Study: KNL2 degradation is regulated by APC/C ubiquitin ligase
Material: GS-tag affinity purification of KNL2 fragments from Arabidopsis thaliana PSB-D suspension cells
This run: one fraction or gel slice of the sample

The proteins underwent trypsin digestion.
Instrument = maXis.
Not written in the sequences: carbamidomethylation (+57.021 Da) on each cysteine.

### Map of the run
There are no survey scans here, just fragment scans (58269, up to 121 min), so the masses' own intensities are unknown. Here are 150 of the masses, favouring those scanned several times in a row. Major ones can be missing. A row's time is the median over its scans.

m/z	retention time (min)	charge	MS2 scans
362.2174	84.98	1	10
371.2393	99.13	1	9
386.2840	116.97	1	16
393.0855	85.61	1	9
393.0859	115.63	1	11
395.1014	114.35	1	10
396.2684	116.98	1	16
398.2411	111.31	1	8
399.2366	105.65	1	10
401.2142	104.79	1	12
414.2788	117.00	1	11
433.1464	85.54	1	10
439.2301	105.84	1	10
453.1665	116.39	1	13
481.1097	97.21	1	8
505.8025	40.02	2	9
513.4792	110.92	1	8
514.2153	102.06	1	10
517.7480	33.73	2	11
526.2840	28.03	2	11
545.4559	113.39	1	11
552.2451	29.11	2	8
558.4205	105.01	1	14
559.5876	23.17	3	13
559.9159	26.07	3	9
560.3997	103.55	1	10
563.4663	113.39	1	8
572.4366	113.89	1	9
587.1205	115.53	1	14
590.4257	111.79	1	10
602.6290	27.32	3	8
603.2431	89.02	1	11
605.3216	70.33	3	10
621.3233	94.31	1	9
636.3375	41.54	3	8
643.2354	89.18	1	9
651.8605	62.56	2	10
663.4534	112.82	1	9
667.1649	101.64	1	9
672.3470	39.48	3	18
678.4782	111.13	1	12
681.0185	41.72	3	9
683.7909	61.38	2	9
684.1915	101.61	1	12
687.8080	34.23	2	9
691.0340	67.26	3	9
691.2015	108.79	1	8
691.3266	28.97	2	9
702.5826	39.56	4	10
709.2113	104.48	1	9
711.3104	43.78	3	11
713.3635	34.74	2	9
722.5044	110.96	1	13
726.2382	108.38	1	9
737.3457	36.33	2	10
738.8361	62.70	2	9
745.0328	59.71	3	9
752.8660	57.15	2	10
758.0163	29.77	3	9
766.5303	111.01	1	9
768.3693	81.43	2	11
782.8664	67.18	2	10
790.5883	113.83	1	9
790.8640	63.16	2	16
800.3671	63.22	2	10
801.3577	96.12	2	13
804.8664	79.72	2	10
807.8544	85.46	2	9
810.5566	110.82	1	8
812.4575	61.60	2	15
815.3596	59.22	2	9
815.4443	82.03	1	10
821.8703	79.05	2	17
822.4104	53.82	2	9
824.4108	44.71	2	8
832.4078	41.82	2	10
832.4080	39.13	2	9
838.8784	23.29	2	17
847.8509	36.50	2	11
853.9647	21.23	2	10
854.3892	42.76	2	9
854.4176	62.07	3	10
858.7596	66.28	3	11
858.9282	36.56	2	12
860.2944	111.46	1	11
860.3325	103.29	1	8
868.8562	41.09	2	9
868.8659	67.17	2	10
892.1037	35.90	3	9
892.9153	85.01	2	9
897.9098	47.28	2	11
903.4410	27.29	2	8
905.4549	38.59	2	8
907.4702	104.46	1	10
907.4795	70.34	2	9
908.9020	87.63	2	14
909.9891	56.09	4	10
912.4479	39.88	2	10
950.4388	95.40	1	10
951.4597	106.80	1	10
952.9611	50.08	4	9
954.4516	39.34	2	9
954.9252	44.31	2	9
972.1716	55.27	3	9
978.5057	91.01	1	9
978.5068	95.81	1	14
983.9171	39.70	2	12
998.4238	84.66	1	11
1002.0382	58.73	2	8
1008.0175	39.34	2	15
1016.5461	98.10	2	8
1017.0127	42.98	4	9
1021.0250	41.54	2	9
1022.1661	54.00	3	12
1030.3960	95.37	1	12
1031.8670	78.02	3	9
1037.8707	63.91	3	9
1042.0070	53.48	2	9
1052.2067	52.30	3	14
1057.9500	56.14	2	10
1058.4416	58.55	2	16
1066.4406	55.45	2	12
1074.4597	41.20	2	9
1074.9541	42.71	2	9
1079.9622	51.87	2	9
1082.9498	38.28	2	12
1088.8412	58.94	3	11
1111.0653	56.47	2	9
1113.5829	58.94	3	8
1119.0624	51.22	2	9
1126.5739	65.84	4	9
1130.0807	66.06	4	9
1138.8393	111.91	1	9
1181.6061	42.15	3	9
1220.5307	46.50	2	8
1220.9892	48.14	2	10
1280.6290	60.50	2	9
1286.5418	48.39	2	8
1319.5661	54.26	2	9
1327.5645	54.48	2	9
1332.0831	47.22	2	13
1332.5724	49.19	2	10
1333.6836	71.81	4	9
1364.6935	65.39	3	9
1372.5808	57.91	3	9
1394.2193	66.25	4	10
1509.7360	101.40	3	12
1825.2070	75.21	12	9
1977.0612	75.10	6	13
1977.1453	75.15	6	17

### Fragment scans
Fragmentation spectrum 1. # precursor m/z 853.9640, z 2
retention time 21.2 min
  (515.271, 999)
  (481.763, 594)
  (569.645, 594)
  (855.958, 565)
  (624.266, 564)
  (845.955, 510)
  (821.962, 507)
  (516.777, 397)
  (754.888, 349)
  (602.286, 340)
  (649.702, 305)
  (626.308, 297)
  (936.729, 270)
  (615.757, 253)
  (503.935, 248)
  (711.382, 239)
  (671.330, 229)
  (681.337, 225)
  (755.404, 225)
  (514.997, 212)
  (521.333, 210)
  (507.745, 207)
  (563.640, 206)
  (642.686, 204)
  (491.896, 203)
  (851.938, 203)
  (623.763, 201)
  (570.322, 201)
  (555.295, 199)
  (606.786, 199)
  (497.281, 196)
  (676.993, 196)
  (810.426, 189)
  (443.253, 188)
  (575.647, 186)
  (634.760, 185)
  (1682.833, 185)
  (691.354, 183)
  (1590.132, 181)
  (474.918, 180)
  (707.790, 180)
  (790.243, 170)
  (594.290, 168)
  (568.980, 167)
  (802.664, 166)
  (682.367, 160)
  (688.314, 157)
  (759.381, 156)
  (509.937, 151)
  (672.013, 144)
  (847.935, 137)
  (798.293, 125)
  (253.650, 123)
What each peak is:
y13++	711.382
y14++	754.888
b6+	497.281
b7+	626.308
precursor-CH4SO++	821.962
Likeliest peptide: VVSGPGEKPM[+15.9949]IVVNHK
Conf.: probable, 90%
From: Heat shock 70 kDa protein 4 (HSP70-4, Q9LHA8)

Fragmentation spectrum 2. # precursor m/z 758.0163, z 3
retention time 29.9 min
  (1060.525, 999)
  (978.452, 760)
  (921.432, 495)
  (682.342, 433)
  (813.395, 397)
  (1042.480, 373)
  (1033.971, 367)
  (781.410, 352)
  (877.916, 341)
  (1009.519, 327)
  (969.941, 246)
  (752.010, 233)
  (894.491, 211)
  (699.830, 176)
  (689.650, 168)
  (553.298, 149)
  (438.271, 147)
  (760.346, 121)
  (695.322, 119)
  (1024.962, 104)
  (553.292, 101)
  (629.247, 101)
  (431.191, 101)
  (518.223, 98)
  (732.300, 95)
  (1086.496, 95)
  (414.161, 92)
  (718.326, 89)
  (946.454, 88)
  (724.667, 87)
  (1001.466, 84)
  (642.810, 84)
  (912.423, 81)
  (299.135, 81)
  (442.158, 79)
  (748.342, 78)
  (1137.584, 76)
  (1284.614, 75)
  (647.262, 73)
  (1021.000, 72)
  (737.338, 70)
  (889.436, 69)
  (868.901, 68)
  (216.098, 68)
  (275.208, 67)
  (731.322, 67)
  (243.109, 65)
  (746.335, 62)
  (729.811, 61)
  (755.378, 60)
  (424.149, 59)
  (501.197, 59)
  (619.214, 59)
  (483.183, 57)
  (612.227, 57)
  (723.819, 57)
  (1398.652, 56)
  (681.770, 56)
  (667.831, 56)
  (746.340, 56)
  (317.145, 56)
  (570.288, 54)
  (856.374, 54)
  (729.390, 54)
What each peak is:
y2+	275.208
y3+	438.271
y4+	553.298
y5+	682.342
y6+	781.410
y7+	894.491
y8+	1009.519
y9+	1137.584
y10+	1284.614
y10++	642.810
y11+	1398.652
y11++	699.830
y13++	813.395
y14++	877.916
y15++	921.432
y16++	978.452
y17++	1042.480
y17+++	695.322
b3+	317.145
b4+	431.191
b5+	518.223
b6+	647.262
b7+	760.346
y11-CH4SO++	667.831
y12-NH3++	748.342
y15-CH4SO++	889.436
y15-H2O++	912.423
y16-CH4SO++	946.454
y16-NH3++	969.941
y17-NH3++	1033.971
b3-H2O+	299.135
b4-NH3+	414.161
b5-NH3+	501.197
b6-H2O+	629.247
b8-H2O+	856.374
precursor-H2O+++	752.010
internal SQ	216.098
internal QN	243.109
Likeliest peptide: TSQNSELNNM[+15.9949]QDLVEDYKK
Conf.: confident, 99%
From: Keratin, type II cytoskeletal 2 epidermal (KRT2, P35908, Homo sapiens) (or a close relative), a common contaminant

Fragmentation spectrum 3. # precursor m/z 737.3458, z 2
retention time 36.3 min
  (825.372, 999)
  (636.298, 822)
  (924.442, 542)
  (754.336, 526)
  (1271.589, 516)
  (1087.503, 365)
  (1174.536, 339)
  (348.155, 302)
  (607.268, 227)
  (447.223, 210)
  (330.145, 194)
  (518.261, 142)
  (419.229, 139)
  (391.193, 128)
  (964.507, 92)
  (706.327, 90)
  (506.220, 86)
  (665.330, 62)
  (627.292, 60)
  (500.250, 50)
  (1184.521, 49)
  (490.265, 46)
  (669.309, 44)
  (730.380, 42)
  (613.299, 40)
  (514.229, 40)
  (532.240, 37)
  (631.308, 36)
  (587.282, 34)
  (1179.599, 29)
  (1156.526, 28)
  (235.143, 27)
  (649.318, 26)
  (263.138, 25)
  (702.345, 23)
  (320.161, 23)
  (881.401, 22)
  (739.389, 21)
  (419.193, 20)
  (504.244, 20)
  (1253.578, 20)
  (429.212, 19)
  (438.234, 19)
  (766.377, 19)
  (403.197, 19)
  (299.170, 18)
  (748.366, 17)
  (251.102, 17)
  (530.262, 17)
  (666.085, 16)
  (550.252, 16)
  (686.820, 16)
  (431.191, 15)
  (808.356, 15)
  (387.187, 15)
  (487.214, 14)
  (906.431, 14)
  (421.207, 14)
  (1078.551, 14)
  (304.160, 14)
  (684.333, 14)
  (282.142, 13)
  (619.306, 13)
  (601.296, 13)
What each peak is:
y2+	304.160
y3+	391.193
y4+	506.220
y5+	607.268
y6+	754.336
y7+	825.372
y8+	924.442
y9+	1087.503
y10+	1174.536
y11+	1271.589
y11++	636.298
y12++	686.820
b4+	387.187
b5+	550.252
b6+	649.318
y8-H2O+	906.431
y10-H2O+	1156.526
y11-H2O+	1253.578
y11-H2O++	627.292
b3-H2O+	282.142
b5-H2O+	532.240
b6-H2O+	631.308
b7-H2O+	702.345
internal YV-CO	235.143
internal SY	251.102
internal YV	263.138
internal AFT	320.161
internal PSY-H2O	330.145
internal PSY	348.155
internal VAFT	419.229
internal SYVA	421.207
internal PSYV	447.223
internal PSYVA	518.261
internal PSYVAF	665.330
Likeliest peptide: TTPSYVAFTDSER
Conf.: confident, 99%
From: Heat shock 70 kDa protein 3 (HSP70-3, O65719) (or a close relative)

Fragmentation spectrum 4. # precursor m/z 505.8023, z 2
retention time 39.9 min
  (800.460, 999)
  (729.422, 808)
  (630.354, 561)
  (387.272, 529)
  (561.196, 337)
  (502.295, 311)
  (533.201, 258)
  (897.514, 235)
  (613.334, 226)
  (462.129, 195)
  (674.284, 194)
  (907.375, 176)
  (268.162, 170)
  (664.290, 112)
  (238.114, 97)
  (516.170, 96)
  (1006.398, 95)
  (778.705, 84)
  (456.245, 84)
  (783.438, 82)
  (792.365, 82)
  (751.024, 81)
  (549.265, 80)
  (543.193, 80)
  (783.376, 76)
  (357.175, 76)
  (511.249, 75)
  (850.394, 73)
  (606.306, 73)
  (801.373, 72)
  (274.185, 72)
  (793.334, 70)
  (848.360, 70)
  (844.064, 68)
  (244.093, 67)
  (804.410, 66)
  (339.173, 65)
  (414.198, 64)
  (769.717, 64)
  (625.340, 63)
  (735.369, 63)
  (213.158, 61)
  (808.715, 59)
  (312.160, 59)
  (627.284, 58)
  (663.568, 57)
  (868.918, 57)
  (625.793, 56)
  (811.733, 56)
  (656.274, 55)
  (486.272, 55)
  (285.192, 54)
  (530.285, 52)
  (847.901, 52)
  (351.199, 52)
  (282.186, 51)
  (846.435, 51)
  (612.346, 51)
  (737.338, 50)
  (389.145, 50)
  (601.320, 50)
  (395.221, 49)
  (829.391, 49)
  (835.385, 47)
What each peak is:
y2+	274.185
y3+	387.272
y4+	502.295
y5+	630.354
y6+	729.422
y7+	800.460
y8+	897.514
y5-H2O+	612.346
y5-NH3+	613.334
y7-NH3+	783.438
internal LV	213.158
internal QD	244.093
internal PAV	268.162
internal QDL	357.175
internal AVQD	414.198
internal VQDL	456.245
internal PAVQD	511.249
Likeliest peptide: IPAVQDLVR
Conf.: confident, 99%
From: Heat shock 70 kDa protein 7, chloroplastic (HSP70-7, Q9LTX9)

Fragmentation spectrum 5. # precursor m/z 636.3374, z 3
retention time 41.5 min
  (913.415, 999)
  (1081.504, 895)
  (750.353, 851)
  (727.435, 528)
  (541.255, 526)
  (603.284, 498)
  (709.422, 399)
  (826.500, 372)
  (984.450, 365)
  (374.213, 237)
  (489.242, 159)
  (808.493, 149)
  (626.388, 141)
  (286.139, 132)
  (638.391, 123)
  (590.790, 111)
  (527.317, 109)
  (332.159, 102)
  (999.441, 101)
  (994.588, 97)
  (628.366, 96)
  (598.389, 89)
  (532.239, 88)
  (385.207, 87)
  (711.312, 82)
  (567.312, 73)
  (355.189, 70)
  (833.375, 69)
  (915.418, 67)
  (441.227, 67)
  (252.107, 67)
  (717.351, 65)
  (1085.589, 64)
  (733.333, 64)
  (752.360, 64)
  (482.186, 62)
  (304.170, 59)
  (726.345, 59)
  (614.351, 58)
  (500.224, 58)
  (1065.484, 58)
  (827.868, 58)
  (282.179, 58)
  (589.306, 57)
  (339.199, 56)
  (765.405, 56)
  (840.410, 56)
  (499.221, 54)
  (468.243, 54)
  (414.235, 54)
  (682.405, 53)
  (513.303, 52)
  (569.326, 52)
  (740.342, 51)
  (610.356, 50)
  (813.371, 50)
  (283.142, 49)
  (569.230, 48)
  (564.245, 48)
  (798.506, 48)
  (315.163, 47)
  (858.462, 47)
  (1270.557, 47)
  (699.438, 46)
What each peak is:
y3+	374.213
y4+	489.242
y5+	603.284
y6+	750.353
y7+	913.415
y8+	984.450
y9+	1081.504
y9++	541.255
y10++	590.790
b5+	527.317
b6+	626.388
b7+	727.435
b8+	826.500
b10+	994.588
y6-NH3+	733.333
b3-H2O+	339.199
b7-H2O+	709.422
b8-H2O+	808.493
a6+	598.389
a7+	699.438
a8+	798.506
internal DAV	286.139
internal KDA	315.163
internal PAY	332.159
internal DAVV	385.207
internal KDAV	414.235
Likeliest peptide: IKDAVVTVPAYFNDAQR
Conf.: confident, 99%
From: Heat shock 70 kDa protein BIP2 (BIP2, Q39043) (or a close relative)

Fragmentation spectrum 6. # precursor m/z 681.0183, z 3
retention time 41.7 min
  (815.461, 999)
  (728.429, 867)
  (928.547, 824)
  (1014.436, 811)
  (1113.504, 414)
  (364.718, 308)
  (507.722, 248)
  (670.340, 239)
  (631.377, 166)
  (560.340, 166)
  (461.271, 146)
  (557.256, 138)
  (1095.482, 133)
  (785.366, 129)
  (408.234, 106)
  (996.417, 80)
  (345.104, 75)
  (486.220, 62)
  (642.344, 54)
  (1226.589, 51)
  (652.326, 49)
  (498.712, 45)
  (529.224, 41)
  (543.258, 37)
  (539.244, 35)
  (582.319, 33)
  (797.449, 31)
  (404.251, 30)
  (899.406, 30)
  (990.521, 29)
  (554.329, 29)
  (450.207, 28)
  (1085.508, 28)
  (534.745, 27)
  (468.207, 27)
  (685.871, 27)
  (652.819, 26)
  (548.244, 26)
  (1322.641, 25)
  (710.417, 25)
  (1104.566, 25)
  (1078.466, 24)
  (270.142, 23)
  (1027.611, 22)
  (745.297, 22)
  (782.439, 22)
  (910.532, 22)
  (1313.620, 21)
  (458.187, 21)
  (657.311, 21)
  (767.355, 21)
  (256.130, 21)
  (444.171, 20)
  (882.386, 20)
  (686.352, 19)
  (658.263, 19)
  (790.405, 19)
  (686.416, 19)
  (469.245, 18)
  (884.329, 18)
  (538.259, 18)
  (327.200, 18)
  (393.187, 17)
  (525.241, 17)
What each peak is:
y4+	404.251
y5+	461.271
y6+	560.340
y7+	631.377
y8+	728.429
y8++	364.718
y9+	815.461
y9++	408.234
y10+	928.547
y11+	1027.611
y14++	686.352
b2+	270.142
b4+	486.220
b5+	557.256
b6+	670.340
b7+	785.366
b7++	393.187
b8+	899.406
b8++	450.207
b9+	1014.436
b9++	507.722
b10+	1113.504
b11+	1226.589
b12+	1313.620
b12++	657.311
y8-H2O+	710.417
y9-H2O+	797.449
y10-H2O+	910.532
b4-H2O+	468.207
b5-H2O+	539.244
b6-H2O+	652.326
b7-H2O+	767.355
b8-NH3+	882.386
b9-H2O+	996.417
b9-H2O++	498.712
a6+	642.344
a10+	1085.508
internal SPA	256.130
internal DND	345.104
internal DNDV	444.171
internal IDND	458.187
Likeliest peptide: [+26.0157]-DKSEAIDNDVISPAVGSGIK
Conf.: likely, 80%
Alternative assignments: another sequence or form (unlikely, 20%)
From: Kinetochore-associated protein KNL-2 homolog (KNL2, F4KCE9), if the peptide is right

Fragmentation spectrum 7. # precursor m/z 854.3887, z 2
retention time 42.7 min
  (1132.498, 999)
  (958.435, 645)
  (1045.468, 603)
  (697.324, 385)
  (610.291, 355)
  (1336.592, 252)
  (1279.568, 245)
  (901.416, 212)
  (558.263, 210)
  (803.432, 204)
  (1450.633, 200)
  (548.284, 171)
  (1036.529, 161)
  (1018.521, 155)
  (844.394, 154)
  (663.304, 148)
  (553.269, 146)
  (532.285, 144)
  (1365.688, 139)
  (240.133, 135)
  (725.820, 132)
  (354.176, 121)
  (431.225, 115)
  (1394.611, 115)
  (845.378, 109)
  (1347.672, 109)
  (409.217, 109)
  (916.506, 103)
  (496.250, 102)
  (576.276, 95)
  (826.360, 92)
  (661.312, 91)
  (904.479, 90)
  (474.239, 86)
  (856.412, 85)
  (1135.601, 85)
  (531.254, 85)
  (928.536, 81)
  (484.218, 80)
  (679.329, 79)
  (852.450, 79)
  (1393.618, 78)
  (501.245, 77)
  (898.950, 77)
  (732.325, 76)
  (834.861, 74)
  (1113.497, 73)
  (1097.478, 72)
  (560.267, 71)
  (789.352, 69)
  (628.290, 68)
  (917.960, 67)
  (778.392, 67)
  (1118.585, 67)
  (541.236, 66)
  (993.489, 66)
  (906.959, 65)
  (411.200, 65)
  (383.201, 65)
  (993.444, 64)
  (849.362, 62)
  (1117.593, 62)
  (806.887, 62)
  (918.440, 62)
What each peak is:
y3+	409.217
y4+	496.250
y5+	553.269
y6+	610.291
y7+	697.324
y8+	844.394
y9+	901.416
y10+	958.435
y11+	1045.468
y12+	1132.498
y13+	1279.568
y14+	1336.592
y15+	1393.618
y16+	1450.633
y16++	725.820
b7+	576.276
b8+	663.304
b3-H2O+	240.133
b5-H2O+	354.176
b6-H2O+	411.200
b7-H2O+	558.263
b9-H2O+	732.325
b10-H2O+	789.352
b12-H2O+	993.444
a7+	548.284
precursor-H2O++	845.378
y15+ 13C	1394.611
Likeliest peptide: GSLGGGFSSGGFSGGSFSR
Conf.: confident, 99%
From: Keratin, type I cytoskeletal 10 (KRT10, P13645, Homo sapiens) (or a close relative), a common contaminant

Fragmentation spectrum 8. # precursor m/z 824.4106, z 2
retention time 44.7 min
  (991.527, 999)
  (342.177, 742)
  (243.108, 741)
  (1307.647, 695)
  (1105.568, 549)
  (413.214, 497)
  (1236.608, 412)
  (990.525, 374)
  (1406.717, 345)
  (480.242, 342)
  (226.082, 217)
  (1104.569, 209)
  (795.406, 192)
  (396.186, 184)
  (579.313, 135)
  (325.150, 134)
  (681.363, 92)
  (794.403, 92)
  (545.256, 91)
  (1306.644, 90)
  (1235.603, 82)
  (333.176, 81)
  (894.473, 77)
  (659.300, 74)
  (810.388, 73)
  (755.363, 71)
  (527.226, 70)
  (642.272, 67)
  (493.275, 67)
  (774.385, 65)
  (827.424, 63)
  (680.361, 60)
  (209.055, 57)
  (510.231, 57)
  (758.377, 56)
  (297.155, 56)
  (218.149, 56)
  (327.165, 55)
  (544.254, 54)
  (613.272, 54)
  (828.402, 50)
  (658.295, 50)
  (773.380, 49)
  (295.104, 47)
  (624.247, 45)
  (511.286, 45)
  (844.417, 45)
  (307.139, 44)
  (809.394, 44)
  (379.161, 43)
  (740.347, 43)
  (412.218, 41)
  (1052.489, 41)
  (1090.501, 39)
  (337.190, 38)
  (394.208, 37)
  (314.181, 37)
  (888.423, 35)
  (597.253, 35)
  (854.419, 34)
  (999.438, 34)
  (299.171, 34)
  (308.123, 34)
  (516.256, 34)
What each peak is:
y2+	218.149
y3+	333.176
y4+	480.242
y5+	579.313
y6+	680.361
y7+	794.403
y9+	990.525
y10+	1104.569
y11+	1235.603
y12+	1306.644
b2+	243.108
b3+	342.177
b4+	413.214
b5+	544.254
b6+	658.295
b8+	854.419
y14-H2O++	758.377
b2-NH3+	226.082
b3-NH3+	325.150
b4-NH3+	396.186
b5-NH3+	527.226
b10-NH3+	1052.489
a3+	314.181
a5+	516.256
internal QVA	299.171
internal PVNT	412.218
internal PVNTV	511.286
Likeliest peptide: NQVAMNPVNTVFDAK
Conf.: confident, 99%
From: Heat shock 70 kDa protein 1 (HSP70-1, P22953) (or a close relative)

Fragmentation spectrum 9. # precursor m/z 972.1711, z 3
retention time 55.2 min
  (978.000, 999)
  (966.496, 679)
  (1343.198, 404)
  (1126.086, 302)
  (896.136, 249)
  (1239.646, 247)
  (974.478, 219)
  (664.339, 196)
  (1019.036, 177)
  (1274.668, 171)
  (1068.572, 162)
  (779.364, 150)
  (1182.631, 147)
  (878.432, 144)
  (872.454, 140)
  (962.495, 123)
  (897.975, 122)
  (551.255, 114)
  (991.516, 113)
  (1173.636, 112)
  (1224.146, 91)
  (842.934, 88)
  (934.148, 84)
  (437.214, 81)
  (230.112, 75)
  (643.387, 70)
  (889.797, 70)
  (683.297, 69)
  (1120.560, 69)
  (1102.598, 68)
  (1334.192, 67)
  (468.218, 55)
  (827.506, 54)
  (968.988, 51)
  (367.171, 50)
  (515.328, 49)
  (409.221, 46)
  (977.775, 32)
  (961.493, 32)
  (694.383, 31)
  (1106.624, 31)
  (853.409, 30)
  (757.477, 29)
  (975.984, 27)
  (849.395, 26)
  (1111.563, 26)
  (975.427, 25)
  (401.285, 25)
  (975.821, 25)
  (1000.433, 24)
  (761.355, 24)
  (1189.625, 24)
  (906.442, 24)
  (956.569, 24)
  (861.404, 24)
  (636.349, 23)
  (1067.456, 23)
What each peak is:
y18++	1019.036
y22++	1239.646
b4+	437.214
b6+	636.349
b8+	878.432
b12+	1274.668
b13++	694.383
b18-NH3++	962.495
a4+	409.221
precursor-NH3+++	966.496
Likeliest peptide: ELHGKANQAPLDIKDVPNDEVIPM[+15.9949]VR
Conf.: possible, 60%
Alternative assignments: another sequence or form (possible, 40%)
From: Putative Athila retroelement ORF1 protein (At2g10670, Q9SKR9), if the peptide is right

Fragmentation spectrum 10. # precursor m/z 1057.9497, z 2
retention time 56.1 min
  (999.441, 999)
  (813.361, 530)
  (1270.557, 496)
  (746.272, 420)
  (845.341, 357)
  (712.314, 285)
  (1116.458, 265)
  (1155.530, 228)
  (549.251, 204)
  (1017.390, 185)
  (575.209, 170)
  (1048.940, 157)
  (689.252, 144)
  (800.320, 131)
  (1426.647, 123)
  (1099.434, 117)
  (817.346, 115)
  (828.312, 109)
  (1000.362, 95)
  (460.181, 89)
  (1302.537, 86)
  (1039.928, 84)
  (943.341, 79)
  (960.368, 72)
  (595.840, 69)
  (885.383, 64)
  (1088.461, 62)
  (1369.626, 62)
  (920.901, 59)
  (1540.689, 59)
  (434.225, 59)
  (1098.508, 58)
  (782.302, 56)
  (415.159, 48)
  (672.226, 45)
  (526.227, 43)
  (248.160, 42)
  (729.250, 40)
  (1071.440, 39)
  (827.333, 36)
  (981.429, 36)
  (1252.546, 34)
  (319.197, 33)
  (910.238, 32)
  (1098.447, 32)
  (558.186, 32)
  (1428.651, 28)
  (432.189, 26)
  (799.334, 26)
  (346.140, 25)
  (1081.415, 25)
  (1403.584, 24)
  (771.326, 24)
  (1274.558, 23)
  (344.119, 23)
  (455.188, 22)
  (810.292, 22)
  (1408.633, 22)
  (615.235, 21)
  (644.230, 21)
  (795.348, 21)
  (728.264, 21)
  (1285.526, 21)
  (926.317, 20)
What each peak is:
y2+	248.160
y3+	319.197
y4+	434.225
y5+	549.251
y6+	712.314
y7+	813.361
y8+	999.441
y9+	1098.508
y10+	1155.530
y11+	1270.557
y12+	1369.626
y13+	1426.647
y14+	1540.689
y16++	885.383
y17++	920.901
b3+	346.140
b4+	460.181
b5+	575.209
b6+	689.252
b7+	746.272
b8+	845.341
b9+	960.368
b10+	1017.390
b11+	1116.458
b12+	1302.537
b13+	1403.584
y7-H2O+	795.348
y8-H2O+	981.429
y11-H2O+	1252.546
y13-H2O+	1408.633
b5-NH3+	558.186
b6-NH3+	672.226
b7-H2O+	728.264
b7-NH3+	729.250
b8-H2O+	827.333
b8-NH3+	828.312
b9-NH3+	943.341
b10-NH3+	1000.362
b11-H2O+	1098.447
b11-NH3+	1099.434
a4+	432.189
a8+	817.346
a11+	1088.461
precursor-H2O++	1048.940
internal NDN	344.119
internal ANDN	415.159
Likeliest peptide: [-17.0265]-QYANDNGVDGVWTYDDATK
Conf.: confident, 99%
From: Immunoglobulin G-binding protein G (spg, P06654, Streptococcus sp.), a common contaminant

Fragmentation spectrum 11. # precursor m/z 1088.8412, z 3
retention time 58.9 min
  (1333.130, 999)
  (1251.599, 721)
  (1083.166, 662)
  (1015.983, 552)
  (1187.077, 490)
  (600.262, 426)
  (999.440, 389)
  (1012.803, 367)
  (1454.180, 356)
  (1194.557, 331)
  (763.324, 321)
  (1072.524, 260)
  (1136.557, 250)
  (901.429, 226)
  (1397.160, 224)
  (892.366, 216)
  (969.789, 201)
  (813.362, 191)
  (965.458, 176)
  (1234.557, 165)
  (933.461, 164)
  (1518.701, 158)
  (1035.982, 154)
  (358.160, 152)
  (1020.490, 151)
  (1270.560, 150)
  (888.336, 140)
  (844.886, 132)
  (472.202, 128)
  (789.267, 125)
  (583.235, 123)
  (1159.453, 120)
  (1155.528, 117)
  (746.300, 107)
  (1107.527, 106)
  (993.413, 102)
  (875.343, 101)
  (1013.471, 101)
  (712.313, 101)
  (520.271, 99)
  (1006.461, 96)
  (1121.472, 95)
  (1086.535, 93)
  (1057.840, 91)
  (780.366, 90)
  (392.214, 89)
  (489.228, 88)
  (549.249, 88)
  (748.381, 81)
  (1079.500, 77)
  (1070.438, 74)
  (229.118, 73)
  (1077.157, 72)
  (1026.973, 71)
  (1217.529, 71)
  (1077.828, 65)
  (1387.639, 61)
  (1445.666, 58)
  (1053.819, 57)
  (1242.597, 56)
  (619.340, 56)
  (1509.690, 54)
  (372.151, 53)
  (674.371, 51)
What each peak is:
y4+	392.214
y5+	520.271
y6+	619.340
y7+	748.381
y9+	933.461
y10+	1020.490
y11+	1107.527
y12+	1194.557
y15++	780.366
y16++	844.886
y17++	901.429
y18++	965.458
y19++	1015.983
y20++	1072.524
y21++	1136.557
y22++	1187.077
y23++	1251.599
y24++	1333.130
y25++	1397.160
y26++	1454.180
y26+++	969.789
y27++	1518.701
y27+++	1012.803
b2+	229.118
b3+	358.160
b4+	472.202
b5+	600.262
b6+	763.324
b7+	892.366
b8+	993.413
b9+	1121.472
b10+	1234.557
b17++	1035.982
b18++	1079.500
y23-H2O++	1242.597
y27-H2O++	1509.690
b5-NH3+	583.235
b6-NH3+	746.300
b7-NH3+	875.343
b10-NH3+	1217.529
b17-H2O++	1026.973
precursor-NH3+++	1083.166
internal ENQ	372.151
Likeliest peptide: DIENQYETQITQIEHEVSSSGQEVQSSAK
Conf.: confident, 99%
From: Keratin, type I cytoskeletal 9 (KRT9, P35527, Homo sapiens) (or a close relative), a common contaminant

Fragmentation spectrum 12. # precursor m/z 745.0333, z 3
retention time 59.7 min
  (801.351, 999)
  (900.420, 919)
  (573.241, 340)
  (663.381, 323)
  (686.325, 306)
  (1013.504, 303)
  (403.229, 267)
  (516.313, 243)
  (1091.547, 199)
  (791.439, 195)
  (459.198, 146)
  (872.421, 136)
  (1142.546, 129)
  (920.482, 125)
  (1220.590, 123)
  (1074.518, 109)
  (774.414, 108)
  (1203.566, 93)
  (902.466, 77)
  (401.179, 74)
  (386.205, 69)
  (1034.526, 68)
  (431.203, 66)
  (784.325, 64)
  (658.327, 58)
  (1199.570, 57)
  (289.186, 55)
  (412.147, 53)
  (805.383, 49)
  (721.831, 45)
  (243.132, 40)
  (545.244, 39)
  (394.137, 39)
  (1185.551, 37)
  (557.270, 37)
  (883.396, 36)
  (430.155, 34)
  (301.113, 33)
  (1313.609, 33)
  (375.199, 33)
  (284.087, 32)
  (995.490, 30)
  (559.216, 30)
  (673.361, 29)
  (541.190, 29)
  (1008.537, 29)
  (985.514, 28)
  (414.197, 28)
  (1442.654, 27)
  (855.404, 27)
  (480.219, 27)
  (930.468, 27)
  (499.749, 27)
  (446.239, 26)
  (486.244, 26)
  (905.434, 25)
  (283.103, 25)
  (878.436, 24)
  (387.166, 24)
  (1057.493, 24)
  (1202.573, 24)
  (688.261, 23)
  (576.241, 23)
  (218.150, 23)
What each peak is:
y7++	403.229
y8+	920.482
y10+	1091.547
y11+	1220.590
b8+	900.420
b9+	1013.504
b10+	1142.546
b12+	1313.609
y8-H2O+	902.466
y10-NH3+	1074.518
y11-H2O+	1202.573
y11-NH3+	1203.566
y12-H2O++	658.327
b8-NH3+	883.396
b9-H2O+	995.490
a9+	985.514
internal ENG-H2O	283.103
internal ENG	301.113
internal LENG	414.197
Likeliest peptide: MLDNMVVPLENGDVDVTMLK
Conf.: likely, 80%
Alternative assignments: MLDNMVPVLENGDVDVTMLK (unlikely, 5%); another sequence or form (unlikely, 15%)
The peaks leave doubt about the order of one residue pair.
From: Nicotinate-nucleotide pyrophosphorylase [carboxylating], chloroplastic (QPT, Q9ZU32), if the peptide is right

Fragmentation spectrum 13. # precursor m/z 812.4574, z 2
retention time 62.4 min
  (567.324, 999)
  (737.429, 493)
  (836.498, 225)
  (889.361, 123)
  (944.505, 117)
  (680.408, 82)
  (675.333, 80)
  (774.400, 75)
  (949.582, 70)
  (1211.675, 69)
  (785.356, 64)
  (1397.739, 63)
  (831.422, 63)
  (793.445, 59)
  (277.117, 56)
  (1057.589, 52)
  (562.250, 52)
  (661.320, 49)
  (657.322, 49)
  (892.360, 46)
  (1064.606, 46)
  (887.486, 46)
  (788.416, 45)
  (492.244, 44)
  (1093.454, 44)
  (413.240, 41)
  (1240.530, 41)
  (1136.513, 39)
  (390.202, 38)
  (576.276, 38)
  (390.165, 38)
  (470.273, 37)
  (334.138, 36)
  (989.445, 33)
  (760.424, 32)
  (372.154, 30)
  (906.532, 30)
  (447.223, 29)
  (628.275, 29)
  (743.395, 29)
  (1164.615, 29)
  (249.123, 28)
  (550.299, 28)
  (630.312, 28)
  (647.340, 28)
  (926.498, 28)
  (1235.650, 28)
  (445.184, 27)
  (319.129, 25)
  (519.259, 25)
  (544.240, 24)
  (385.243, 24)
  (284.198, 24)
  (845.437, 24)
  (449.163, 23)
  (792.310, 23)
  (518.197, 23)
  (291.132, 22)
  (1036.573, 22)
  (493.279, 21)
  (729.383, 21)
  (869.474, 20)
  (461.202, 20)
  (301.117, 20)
What each peak is:
y4+	470.273
y5+	567.324
y6+	680.408
y7+	737.429
y8+	836.498
y9+	949.582
y10+	1064.606
y11+	1211.675
y13+	1397.739
b3+	284.198
b4+	413.240
b6+	675.333
b7+	788.416
b8+	887.486
b9+	944.505
b10+	1057.589
y5-NH3+	550.299
b6-H2O+	657.322
b8-H2O+	869.474
b9-H2O+	926.498
a4+	385.243
a6+	647.340
a7+	760.424
internal EF-CO	249.123
internal EF	277.117
internal GEF	334.138
internal LGEF	447.223
internal GEFD	449.163
Likeliest peptide: LLGEFDLVGIPPSPR[+14.0157]
Conf.: probable, 85%
Alternative assignments: another sequence or form (unlikely, 15%)
From: Heat shock 70 kDa protein 10, mitochondrial (HSP70-10, Q9LDZ0)

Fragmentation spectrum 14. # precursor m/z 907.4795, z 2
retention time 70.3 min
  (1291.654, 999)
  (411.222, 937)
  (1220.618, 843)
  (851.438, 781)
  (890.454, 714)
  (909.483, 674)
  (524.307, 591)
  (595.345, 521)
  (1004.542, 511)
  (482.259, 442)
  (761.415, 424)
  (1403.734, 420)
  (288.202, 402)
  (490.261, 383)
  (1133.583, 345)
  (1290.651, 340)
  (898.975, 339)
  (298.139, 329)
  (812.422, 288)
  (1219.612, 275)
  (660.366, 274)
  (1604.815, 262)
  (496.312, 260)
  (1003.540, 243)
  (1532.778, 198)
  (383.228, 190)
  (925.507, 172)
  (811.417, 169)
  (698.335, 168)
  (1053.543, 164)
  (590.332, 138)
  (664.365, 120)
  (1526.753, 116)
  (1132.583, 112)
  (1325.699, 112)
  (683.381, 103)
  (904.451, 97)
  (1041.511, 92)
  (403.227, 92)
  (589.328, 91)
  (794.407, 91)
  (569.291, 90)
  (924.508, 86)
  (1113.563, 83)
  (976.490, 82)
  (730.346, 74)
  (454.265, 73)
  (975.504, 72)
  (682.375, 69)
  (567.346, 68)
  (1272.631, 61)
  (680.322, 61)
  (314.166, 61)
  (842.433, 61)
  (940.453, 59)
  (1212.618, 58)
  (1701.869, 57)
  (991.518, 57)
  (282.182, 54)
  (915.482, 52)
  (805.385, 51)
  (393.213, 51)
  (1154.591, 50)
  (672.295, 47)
What each peak is:
y2+	288.202
y3+	403.227
y4+	490.261
y5+	589.328
y6+	660.366
y7+	761.415
y8+	890.454
y9+	1003.540
y10+	1132.583
y11+	1219.612
y12+	1290.651
y13+	1403.734
y14+	1532.778
b3+	282.182
b4+	411.222
b5+	524.307
b6+	595.345
b7+	682.375
b8+	811.417
b9+	924.508
b10+	1053.543
b11+	1154.591
b15+	1526.753
y12-H2O+	1272.631
b4-H2O+	393.213
b7-H2O+	664.365
a4+	383.228
a5+	496.312
a6+	567.346
internal PAE	298.139
internal PAEIA	482.259
internal PAEIAS	569.291
Likeliest peptide: IPAEIASEIETAVSDLR
Conf.: confident, 98%
From: Heat shock 70 kDa protein 9, mitochondrial (HSP70-9, Q8GUM2)

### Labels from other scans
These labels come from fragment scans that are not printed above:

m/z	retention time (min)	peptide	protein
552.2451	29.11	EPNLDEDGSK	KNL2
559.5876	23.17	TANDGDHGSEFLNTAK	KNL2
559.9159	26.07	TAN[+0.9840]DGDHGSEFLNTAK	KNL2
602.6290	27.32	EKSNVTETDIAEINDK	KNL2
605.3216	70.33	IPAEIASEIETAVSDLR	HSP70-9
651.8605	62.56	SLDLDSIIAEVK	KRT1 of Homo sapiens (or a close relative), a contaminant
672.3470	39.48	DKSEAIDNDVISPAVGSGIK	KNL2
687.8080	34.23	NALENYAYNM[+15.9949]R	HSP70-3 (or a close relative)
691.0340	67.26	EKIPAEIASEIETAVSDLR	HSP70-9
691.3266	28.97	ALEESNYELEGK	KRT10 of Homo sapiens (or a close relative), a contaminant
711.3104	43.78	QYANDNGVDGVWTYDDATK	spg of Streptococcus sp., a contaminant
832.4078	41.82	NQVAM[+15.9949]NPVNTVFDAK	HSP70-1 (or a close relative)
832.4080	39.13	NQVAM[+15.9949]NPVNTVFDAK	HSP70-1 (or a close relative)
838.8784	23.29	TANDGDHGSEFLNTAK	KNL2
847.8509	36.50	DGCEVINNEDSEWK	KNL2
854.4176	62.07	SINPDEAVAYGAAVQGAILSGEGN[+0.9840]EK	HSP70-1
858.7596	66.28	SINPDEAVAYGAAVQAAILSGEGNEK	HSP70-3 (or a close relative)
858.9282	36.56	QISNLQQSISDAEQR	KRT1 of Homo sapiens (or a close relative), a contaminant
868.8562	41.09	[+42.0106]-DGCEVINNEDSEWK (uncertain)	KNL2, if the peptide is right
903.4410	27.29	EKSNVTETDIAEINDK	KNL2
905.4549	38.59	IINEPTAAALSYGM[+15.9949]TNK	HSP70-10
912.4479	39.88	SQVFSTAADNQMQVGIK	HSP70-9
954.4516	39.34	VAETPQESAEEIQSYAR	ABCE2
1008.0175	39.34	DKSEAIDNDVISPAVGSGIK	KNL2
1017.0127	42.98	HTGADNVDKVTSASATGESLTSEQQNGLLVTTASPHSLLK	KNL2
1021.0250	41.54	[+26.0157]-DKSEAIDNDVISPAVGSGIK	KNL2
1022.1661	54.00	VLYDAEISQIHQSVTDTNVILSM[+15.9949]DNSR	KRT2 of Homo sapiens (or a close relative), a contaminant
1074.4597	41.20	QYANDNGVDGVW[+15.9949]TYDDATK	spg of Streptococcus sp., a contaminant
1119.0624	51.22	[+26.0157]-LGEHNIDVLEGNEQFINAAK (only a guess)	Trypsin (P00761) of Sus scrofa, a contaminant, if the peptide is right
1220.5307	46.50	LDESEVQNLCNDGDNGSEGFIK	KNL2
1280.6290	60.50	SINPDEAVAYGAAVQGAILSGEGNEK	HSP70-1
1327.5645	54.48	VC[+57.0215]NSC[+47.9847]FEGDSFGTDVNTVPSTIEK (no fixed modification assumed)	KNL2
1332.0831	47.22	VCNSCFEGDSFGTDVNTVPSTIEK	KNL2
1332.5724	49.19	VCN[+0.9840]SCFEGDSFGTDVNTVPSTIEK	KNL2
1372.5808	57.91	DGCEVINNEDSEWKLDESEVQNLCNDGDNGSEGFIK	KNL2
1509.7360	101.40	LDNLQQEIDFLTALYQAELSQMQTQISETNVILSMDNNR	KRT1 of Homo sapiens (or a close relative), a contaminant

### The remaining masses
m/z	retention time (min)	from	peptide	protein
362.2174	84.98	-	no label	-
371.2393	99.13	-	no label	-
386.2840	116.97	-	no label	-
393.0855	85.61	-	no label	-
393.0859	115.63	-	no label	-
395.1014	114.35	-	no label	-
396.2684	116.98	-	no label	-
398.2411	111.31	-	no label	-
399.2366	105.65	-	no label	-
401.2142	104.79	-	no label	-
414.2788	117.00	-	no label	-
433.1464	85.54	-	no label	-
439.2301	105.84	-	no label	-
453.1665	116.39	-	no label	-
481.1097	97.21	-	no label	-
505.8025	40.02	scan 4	IPAVQDLVR	HSP70-7
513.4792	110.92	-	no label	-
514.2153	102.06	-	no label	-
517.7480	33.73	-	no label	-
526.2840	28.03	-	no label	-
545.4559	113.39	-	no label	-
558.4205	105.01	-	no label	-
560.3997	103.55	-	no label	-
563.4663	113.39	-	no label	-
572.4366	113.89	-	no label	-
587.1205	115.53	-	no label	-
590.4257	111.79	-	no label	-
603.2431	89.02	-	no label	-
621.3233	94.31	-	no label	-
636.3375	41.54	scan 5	IKDAVVTVPAYFNDAQR	BIP2 (or a close relative)
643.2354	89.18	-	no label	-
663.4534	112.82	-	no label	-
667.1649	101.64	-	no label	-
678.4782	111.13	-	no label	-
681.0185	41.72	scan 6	[+26.0157]-DKSEAIDNDVISPAVGSGIK (uncertain)	KNL2, if the peptide is right
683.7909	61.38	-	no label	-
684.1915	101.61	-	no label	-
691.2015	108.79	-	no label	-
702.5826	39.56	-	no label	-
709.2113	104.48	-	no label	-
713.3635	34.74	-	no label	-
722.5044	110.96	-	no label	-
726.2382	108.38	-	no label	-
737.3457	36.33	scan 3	TTPSYVAFTDSER	HSP70-3 (or a close relative)
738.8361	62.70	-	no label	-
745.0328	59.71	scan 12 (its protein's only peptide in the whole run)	MLDNMVVPLENGDVDVTMLK (uncertain)	QPT, if the peptide is right (rests on one peptide)
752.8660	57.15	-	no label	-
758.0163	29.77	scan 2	TSQNSELNNM[+15.9949]QDLVEDYKK	KRT2 of Homo sapiens (or a close relative), a contaminant
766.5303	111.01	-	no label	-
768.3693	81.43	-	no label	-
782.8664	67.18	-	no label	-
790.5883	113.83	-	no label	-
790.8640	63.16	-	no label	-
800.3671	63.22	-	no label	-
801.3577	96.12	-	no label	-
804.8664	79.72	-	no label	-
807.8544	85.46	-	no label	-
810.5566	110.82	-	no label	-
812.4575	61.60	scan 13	LLGEFDLVGIPPSPR[+14.0157]	HSP70-10
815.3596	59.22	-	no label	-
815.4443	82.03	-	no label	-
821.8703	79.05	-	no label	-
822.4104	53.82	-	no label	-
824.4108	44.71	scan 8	NQVAMNPVNTVFDAK	HSP70-1 (or a close relative)
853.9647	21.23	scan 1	VVSGPGEKPM[+15.9949]IVVNHK	HSP70-4
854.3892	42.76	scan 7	GSLGGGFSSGGFSGGSFSR	KRT10 of Homo sapiens (or a close relative), a contaminant
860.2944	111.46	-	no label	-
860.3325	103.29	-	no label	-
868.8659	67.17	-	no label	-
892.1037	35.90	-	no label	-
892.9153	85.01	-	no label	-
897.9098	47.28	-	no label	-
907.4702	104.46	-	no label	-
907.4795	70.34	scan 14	IPAEIASEIETAVSDLR	HSP70-9
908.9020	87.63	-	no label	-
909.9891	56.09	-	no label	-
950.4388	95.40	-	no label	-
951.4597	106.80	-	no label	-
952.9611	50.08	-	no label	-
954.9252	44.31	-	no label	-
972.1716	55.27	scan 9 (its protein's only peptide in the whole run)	ELHGKANQAPLDIKDVPNDEVIPM[+15.9949]VR (uncertain)	Putative Athila retroelement ORF1 protein (Q9SKR9), if the peptide is right (rests on one peptide)
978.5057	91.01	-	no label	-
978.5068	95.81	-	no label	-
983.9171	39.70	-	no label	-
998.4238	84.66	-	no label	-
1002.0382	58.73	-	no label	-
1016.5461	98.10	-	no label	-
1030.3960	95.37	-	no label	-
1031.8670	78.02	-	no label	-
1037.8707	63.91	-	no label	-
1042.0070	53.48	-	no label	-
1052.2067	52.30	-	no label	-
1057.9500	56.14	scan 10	[-17.0265]-QYANDNGVDGVWTYDDATK	spg of Streptococcus sp., a contaminant
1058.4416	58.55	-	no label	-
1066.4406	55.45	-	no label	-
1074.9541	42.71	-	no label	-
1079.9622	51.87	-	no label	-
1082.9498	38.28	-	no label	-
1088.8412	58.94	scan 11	DIENQYETQITQIEHEVSSSGQEVQSSAK	KRT9 of Homo sapiens (or a close relative), a contaminant
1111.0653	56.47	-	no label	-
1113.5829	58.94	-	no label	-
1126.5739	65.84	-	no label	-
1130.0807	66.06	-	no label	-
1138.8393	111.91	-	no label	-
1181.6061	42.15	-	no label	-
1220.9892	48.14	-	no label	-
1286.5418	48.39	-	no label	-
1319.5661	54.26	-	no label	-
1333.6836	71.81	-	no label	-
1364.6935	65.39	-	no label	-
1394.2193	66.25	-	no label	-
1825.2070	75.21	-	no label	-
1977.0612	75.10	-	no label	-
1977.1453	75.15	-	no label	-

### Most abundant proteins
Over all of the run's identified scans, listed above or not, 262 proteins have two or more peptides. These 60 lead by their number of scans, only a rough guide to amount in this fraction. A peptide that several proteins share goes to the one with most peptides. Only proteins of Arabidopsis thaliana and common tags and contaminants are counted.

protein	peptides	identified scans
Kinetochore-associated protein KNL-2 homolog (KNL2, F4KCE9)	73	1608
Trypsin (P00761, Sus scrofa), a common contaminant	16	340
Heat shock 70 kDa protein 3 (HSP70-3, O65719)	46	326
Keratin, type II cytoskeletal 1 (KRT1, P04264, Homo sapiens), a common contaminant	39	252
Heat shock 70 kDa protein 1 (HSP70-1, P22953)	20	248
Immunoglobulin G-binding protein G (spg, P06654, Streptococcus sp.), a common contaminant	9	175
Keratin, type II cytoskeletal 2 epidermal (KRT2, P35908, Homo sapiens), a common contaminant	29	162
Keratin, type I cytoskeletal 10 (KRT10, P13645, Homo sapiens), a common contaminant	34	161
Heat shock 70 kDa protein 10, mitochondrial (HSP70-10, Q9LDZ0)	23	150
Beta-galactosidase (lacZ, P00722, Escherichia coli)	4	120
Heat shock 70 kDa protein 9, mitochondrial (HSP70-9, Q8GUM2)	15	111
ABC transporter E family member 2 (ABCE2, Q8LPJ4)	24	90
Keratin, type I cytoskeletal 16 (KRT16, P08779, Homo sapiens), a common contaminant	26	89
Heat shock 70 kDa protein 7, chloroplastic (HSP70-7, Q9LTX9)	19	80
Keratin, type I cytoskeletal 9 (KRT9, P35527, Homo sapiens), a common contaminant	23	79
SART-1 family protein DOT2 (DOT2, Q9LFE0)	21	72
Heat shock 70 kDa protein BIP2 (BIP2, Q39043)	17	55
Phosphoenolpyruvate carboxykinase (ATP) 1 (PCK1, Q9T074)	18	52
Pentatricopeptide repeat-containing protein At4g16390, chloroplastic (P67, Q8GWE0)	18	51
DEAD-box ATP-dependent RNA helicase 37 (RH37, Q84W89)	17	50
Heat shock 70 kDa protein 4 (HSP70-4, Q9LHA8)	12	50
Dolichyl-diphosphooligosaccharide--protein glycosyltransferase subunit 2 (RPN2, Q93Z16)	17	49
Protein TOC75-3, chloroplastic (TOC75-3, Q9STE8)	16	49
V-type proton ATPase catalytic subunit A (VHA-A, O23654)	18	46
65-kDa microtubule-associated protein 1 (MAP65-1, Q9FLP0)	17	43
Signal recognition particle subunit SRP72 (At1g67680, Q9FXD4)	15	42
Heat shock 70 kDa protein 2 (HSP70-2, P22954)	11	42
DEAD-box ATP-dependent RNA helicase 14 (RH14, Q8H136)	15	40
GTPase LSG1-1 (LSG1-1, Q9SHS8)	13	40
Quinolinate synthase, chloroplastic (QS, Q9FGS4)	15	39
Twinkle homolog protein, chloroplastic/mitochondrial (At1g30680, B5X582)	13	37
Putative elongation factor TypA-like SVR3, chloroplastic (SVR3, F4K410)	11	37
Mitochondrial Rho GTPase 1 (MIRO1, Q8RXF8)	13	36
Chaperone protein ClpC2, chloroplastic (CLPC2, Q9SXJ7)	16	35
Long chain acyl-CoA synthetase 4 (LACS4, Q9T0A0)	12	33
Trifunctional UDP-glucose 4,6-dehydratase/UDP-4-keto-6-deoxy-D-glucose 3,5-epimerase/UDP-4-keto-L-rhamnose-reductase RHM3 (RHM3, Q9LH76)	12	32
Keratin, type II cytoskeletal 6B (KRT6B, P04259, Homo sapiens), a common contaminant	10	32
Eukaryotic translation initiation factor 4B2 (EIF4B2, Q9SAD7)	12	31
Exocyst complex component EXO70A1 (EXO70A1, Q9LZD3)	10	31
Pentatricopeptide repeat-containing protein At3g49240, mitochondrial (EMB1796, Q9M3A8)	13	30
Pentatricopeptide repeat-containing protein At3g53700, chloroplastic (MEE40, Q9LFF1)	12	29
Heat shock protein 90-5, chloroplastic (HSP90-5, Q9SIF2)	13	28
Serrate RNA effector molecule (SE, Q9ZVD0)	12	28
Threonine--tRNA ligase, mitochondrial 1 (THRRS, O04630)	11	26
ATP-dependent zinc metalloprotease FTSH 4, mitochondrial (FTSH4, O80983)	11	26
Coiled-coil domain-containing protein SCD2 (SCD2, Q8RWD5)	11	26
Protein HLB1 (HLB1, Q9FHY8)	10	26
At1g70770 (F15H11.2, Q9S791)	11	25
Elongation factor 2 (LOS1, Q9ASR1)	11	24
Heat shock protein 90-2 (HSP90-2, P55737)	10	24
Keratin, type I cytoskeletal 14 (KRT14, P02533, Homo sapiens), a common contaminant	9	24
Signal recognition particle subunit SRP68 (AXX17_At5g61470, A0A178U844)	11	23
DEAD-box ATP-dependent RNA helicase 11 (RH11, Q8LA13)	10	23
Clathrin heavy chain 1 (CHC1, Q0WNJ6)	12	21
Probable methyltransferase PMT2 (At1g26850, B9DFI7)	10	21
SEC1 family transport protein SLY1 (SLY1, Q9SL48)	9	21
Phytyl ester synthase 1, chloroplastic (PES1, Q9ZVN2)	7	21
ATP-dependent zinc metalloprotease FTSH 2, chloroplastic (FTSH2, O80860)	10	20
Long chain acyl-CoA synthetase 7, peroxisomal (LACS7, Q8LKS5)	8	20
DNA gyrase subunit B, chloroplastic (GYRBC, Q9SS38)	7	20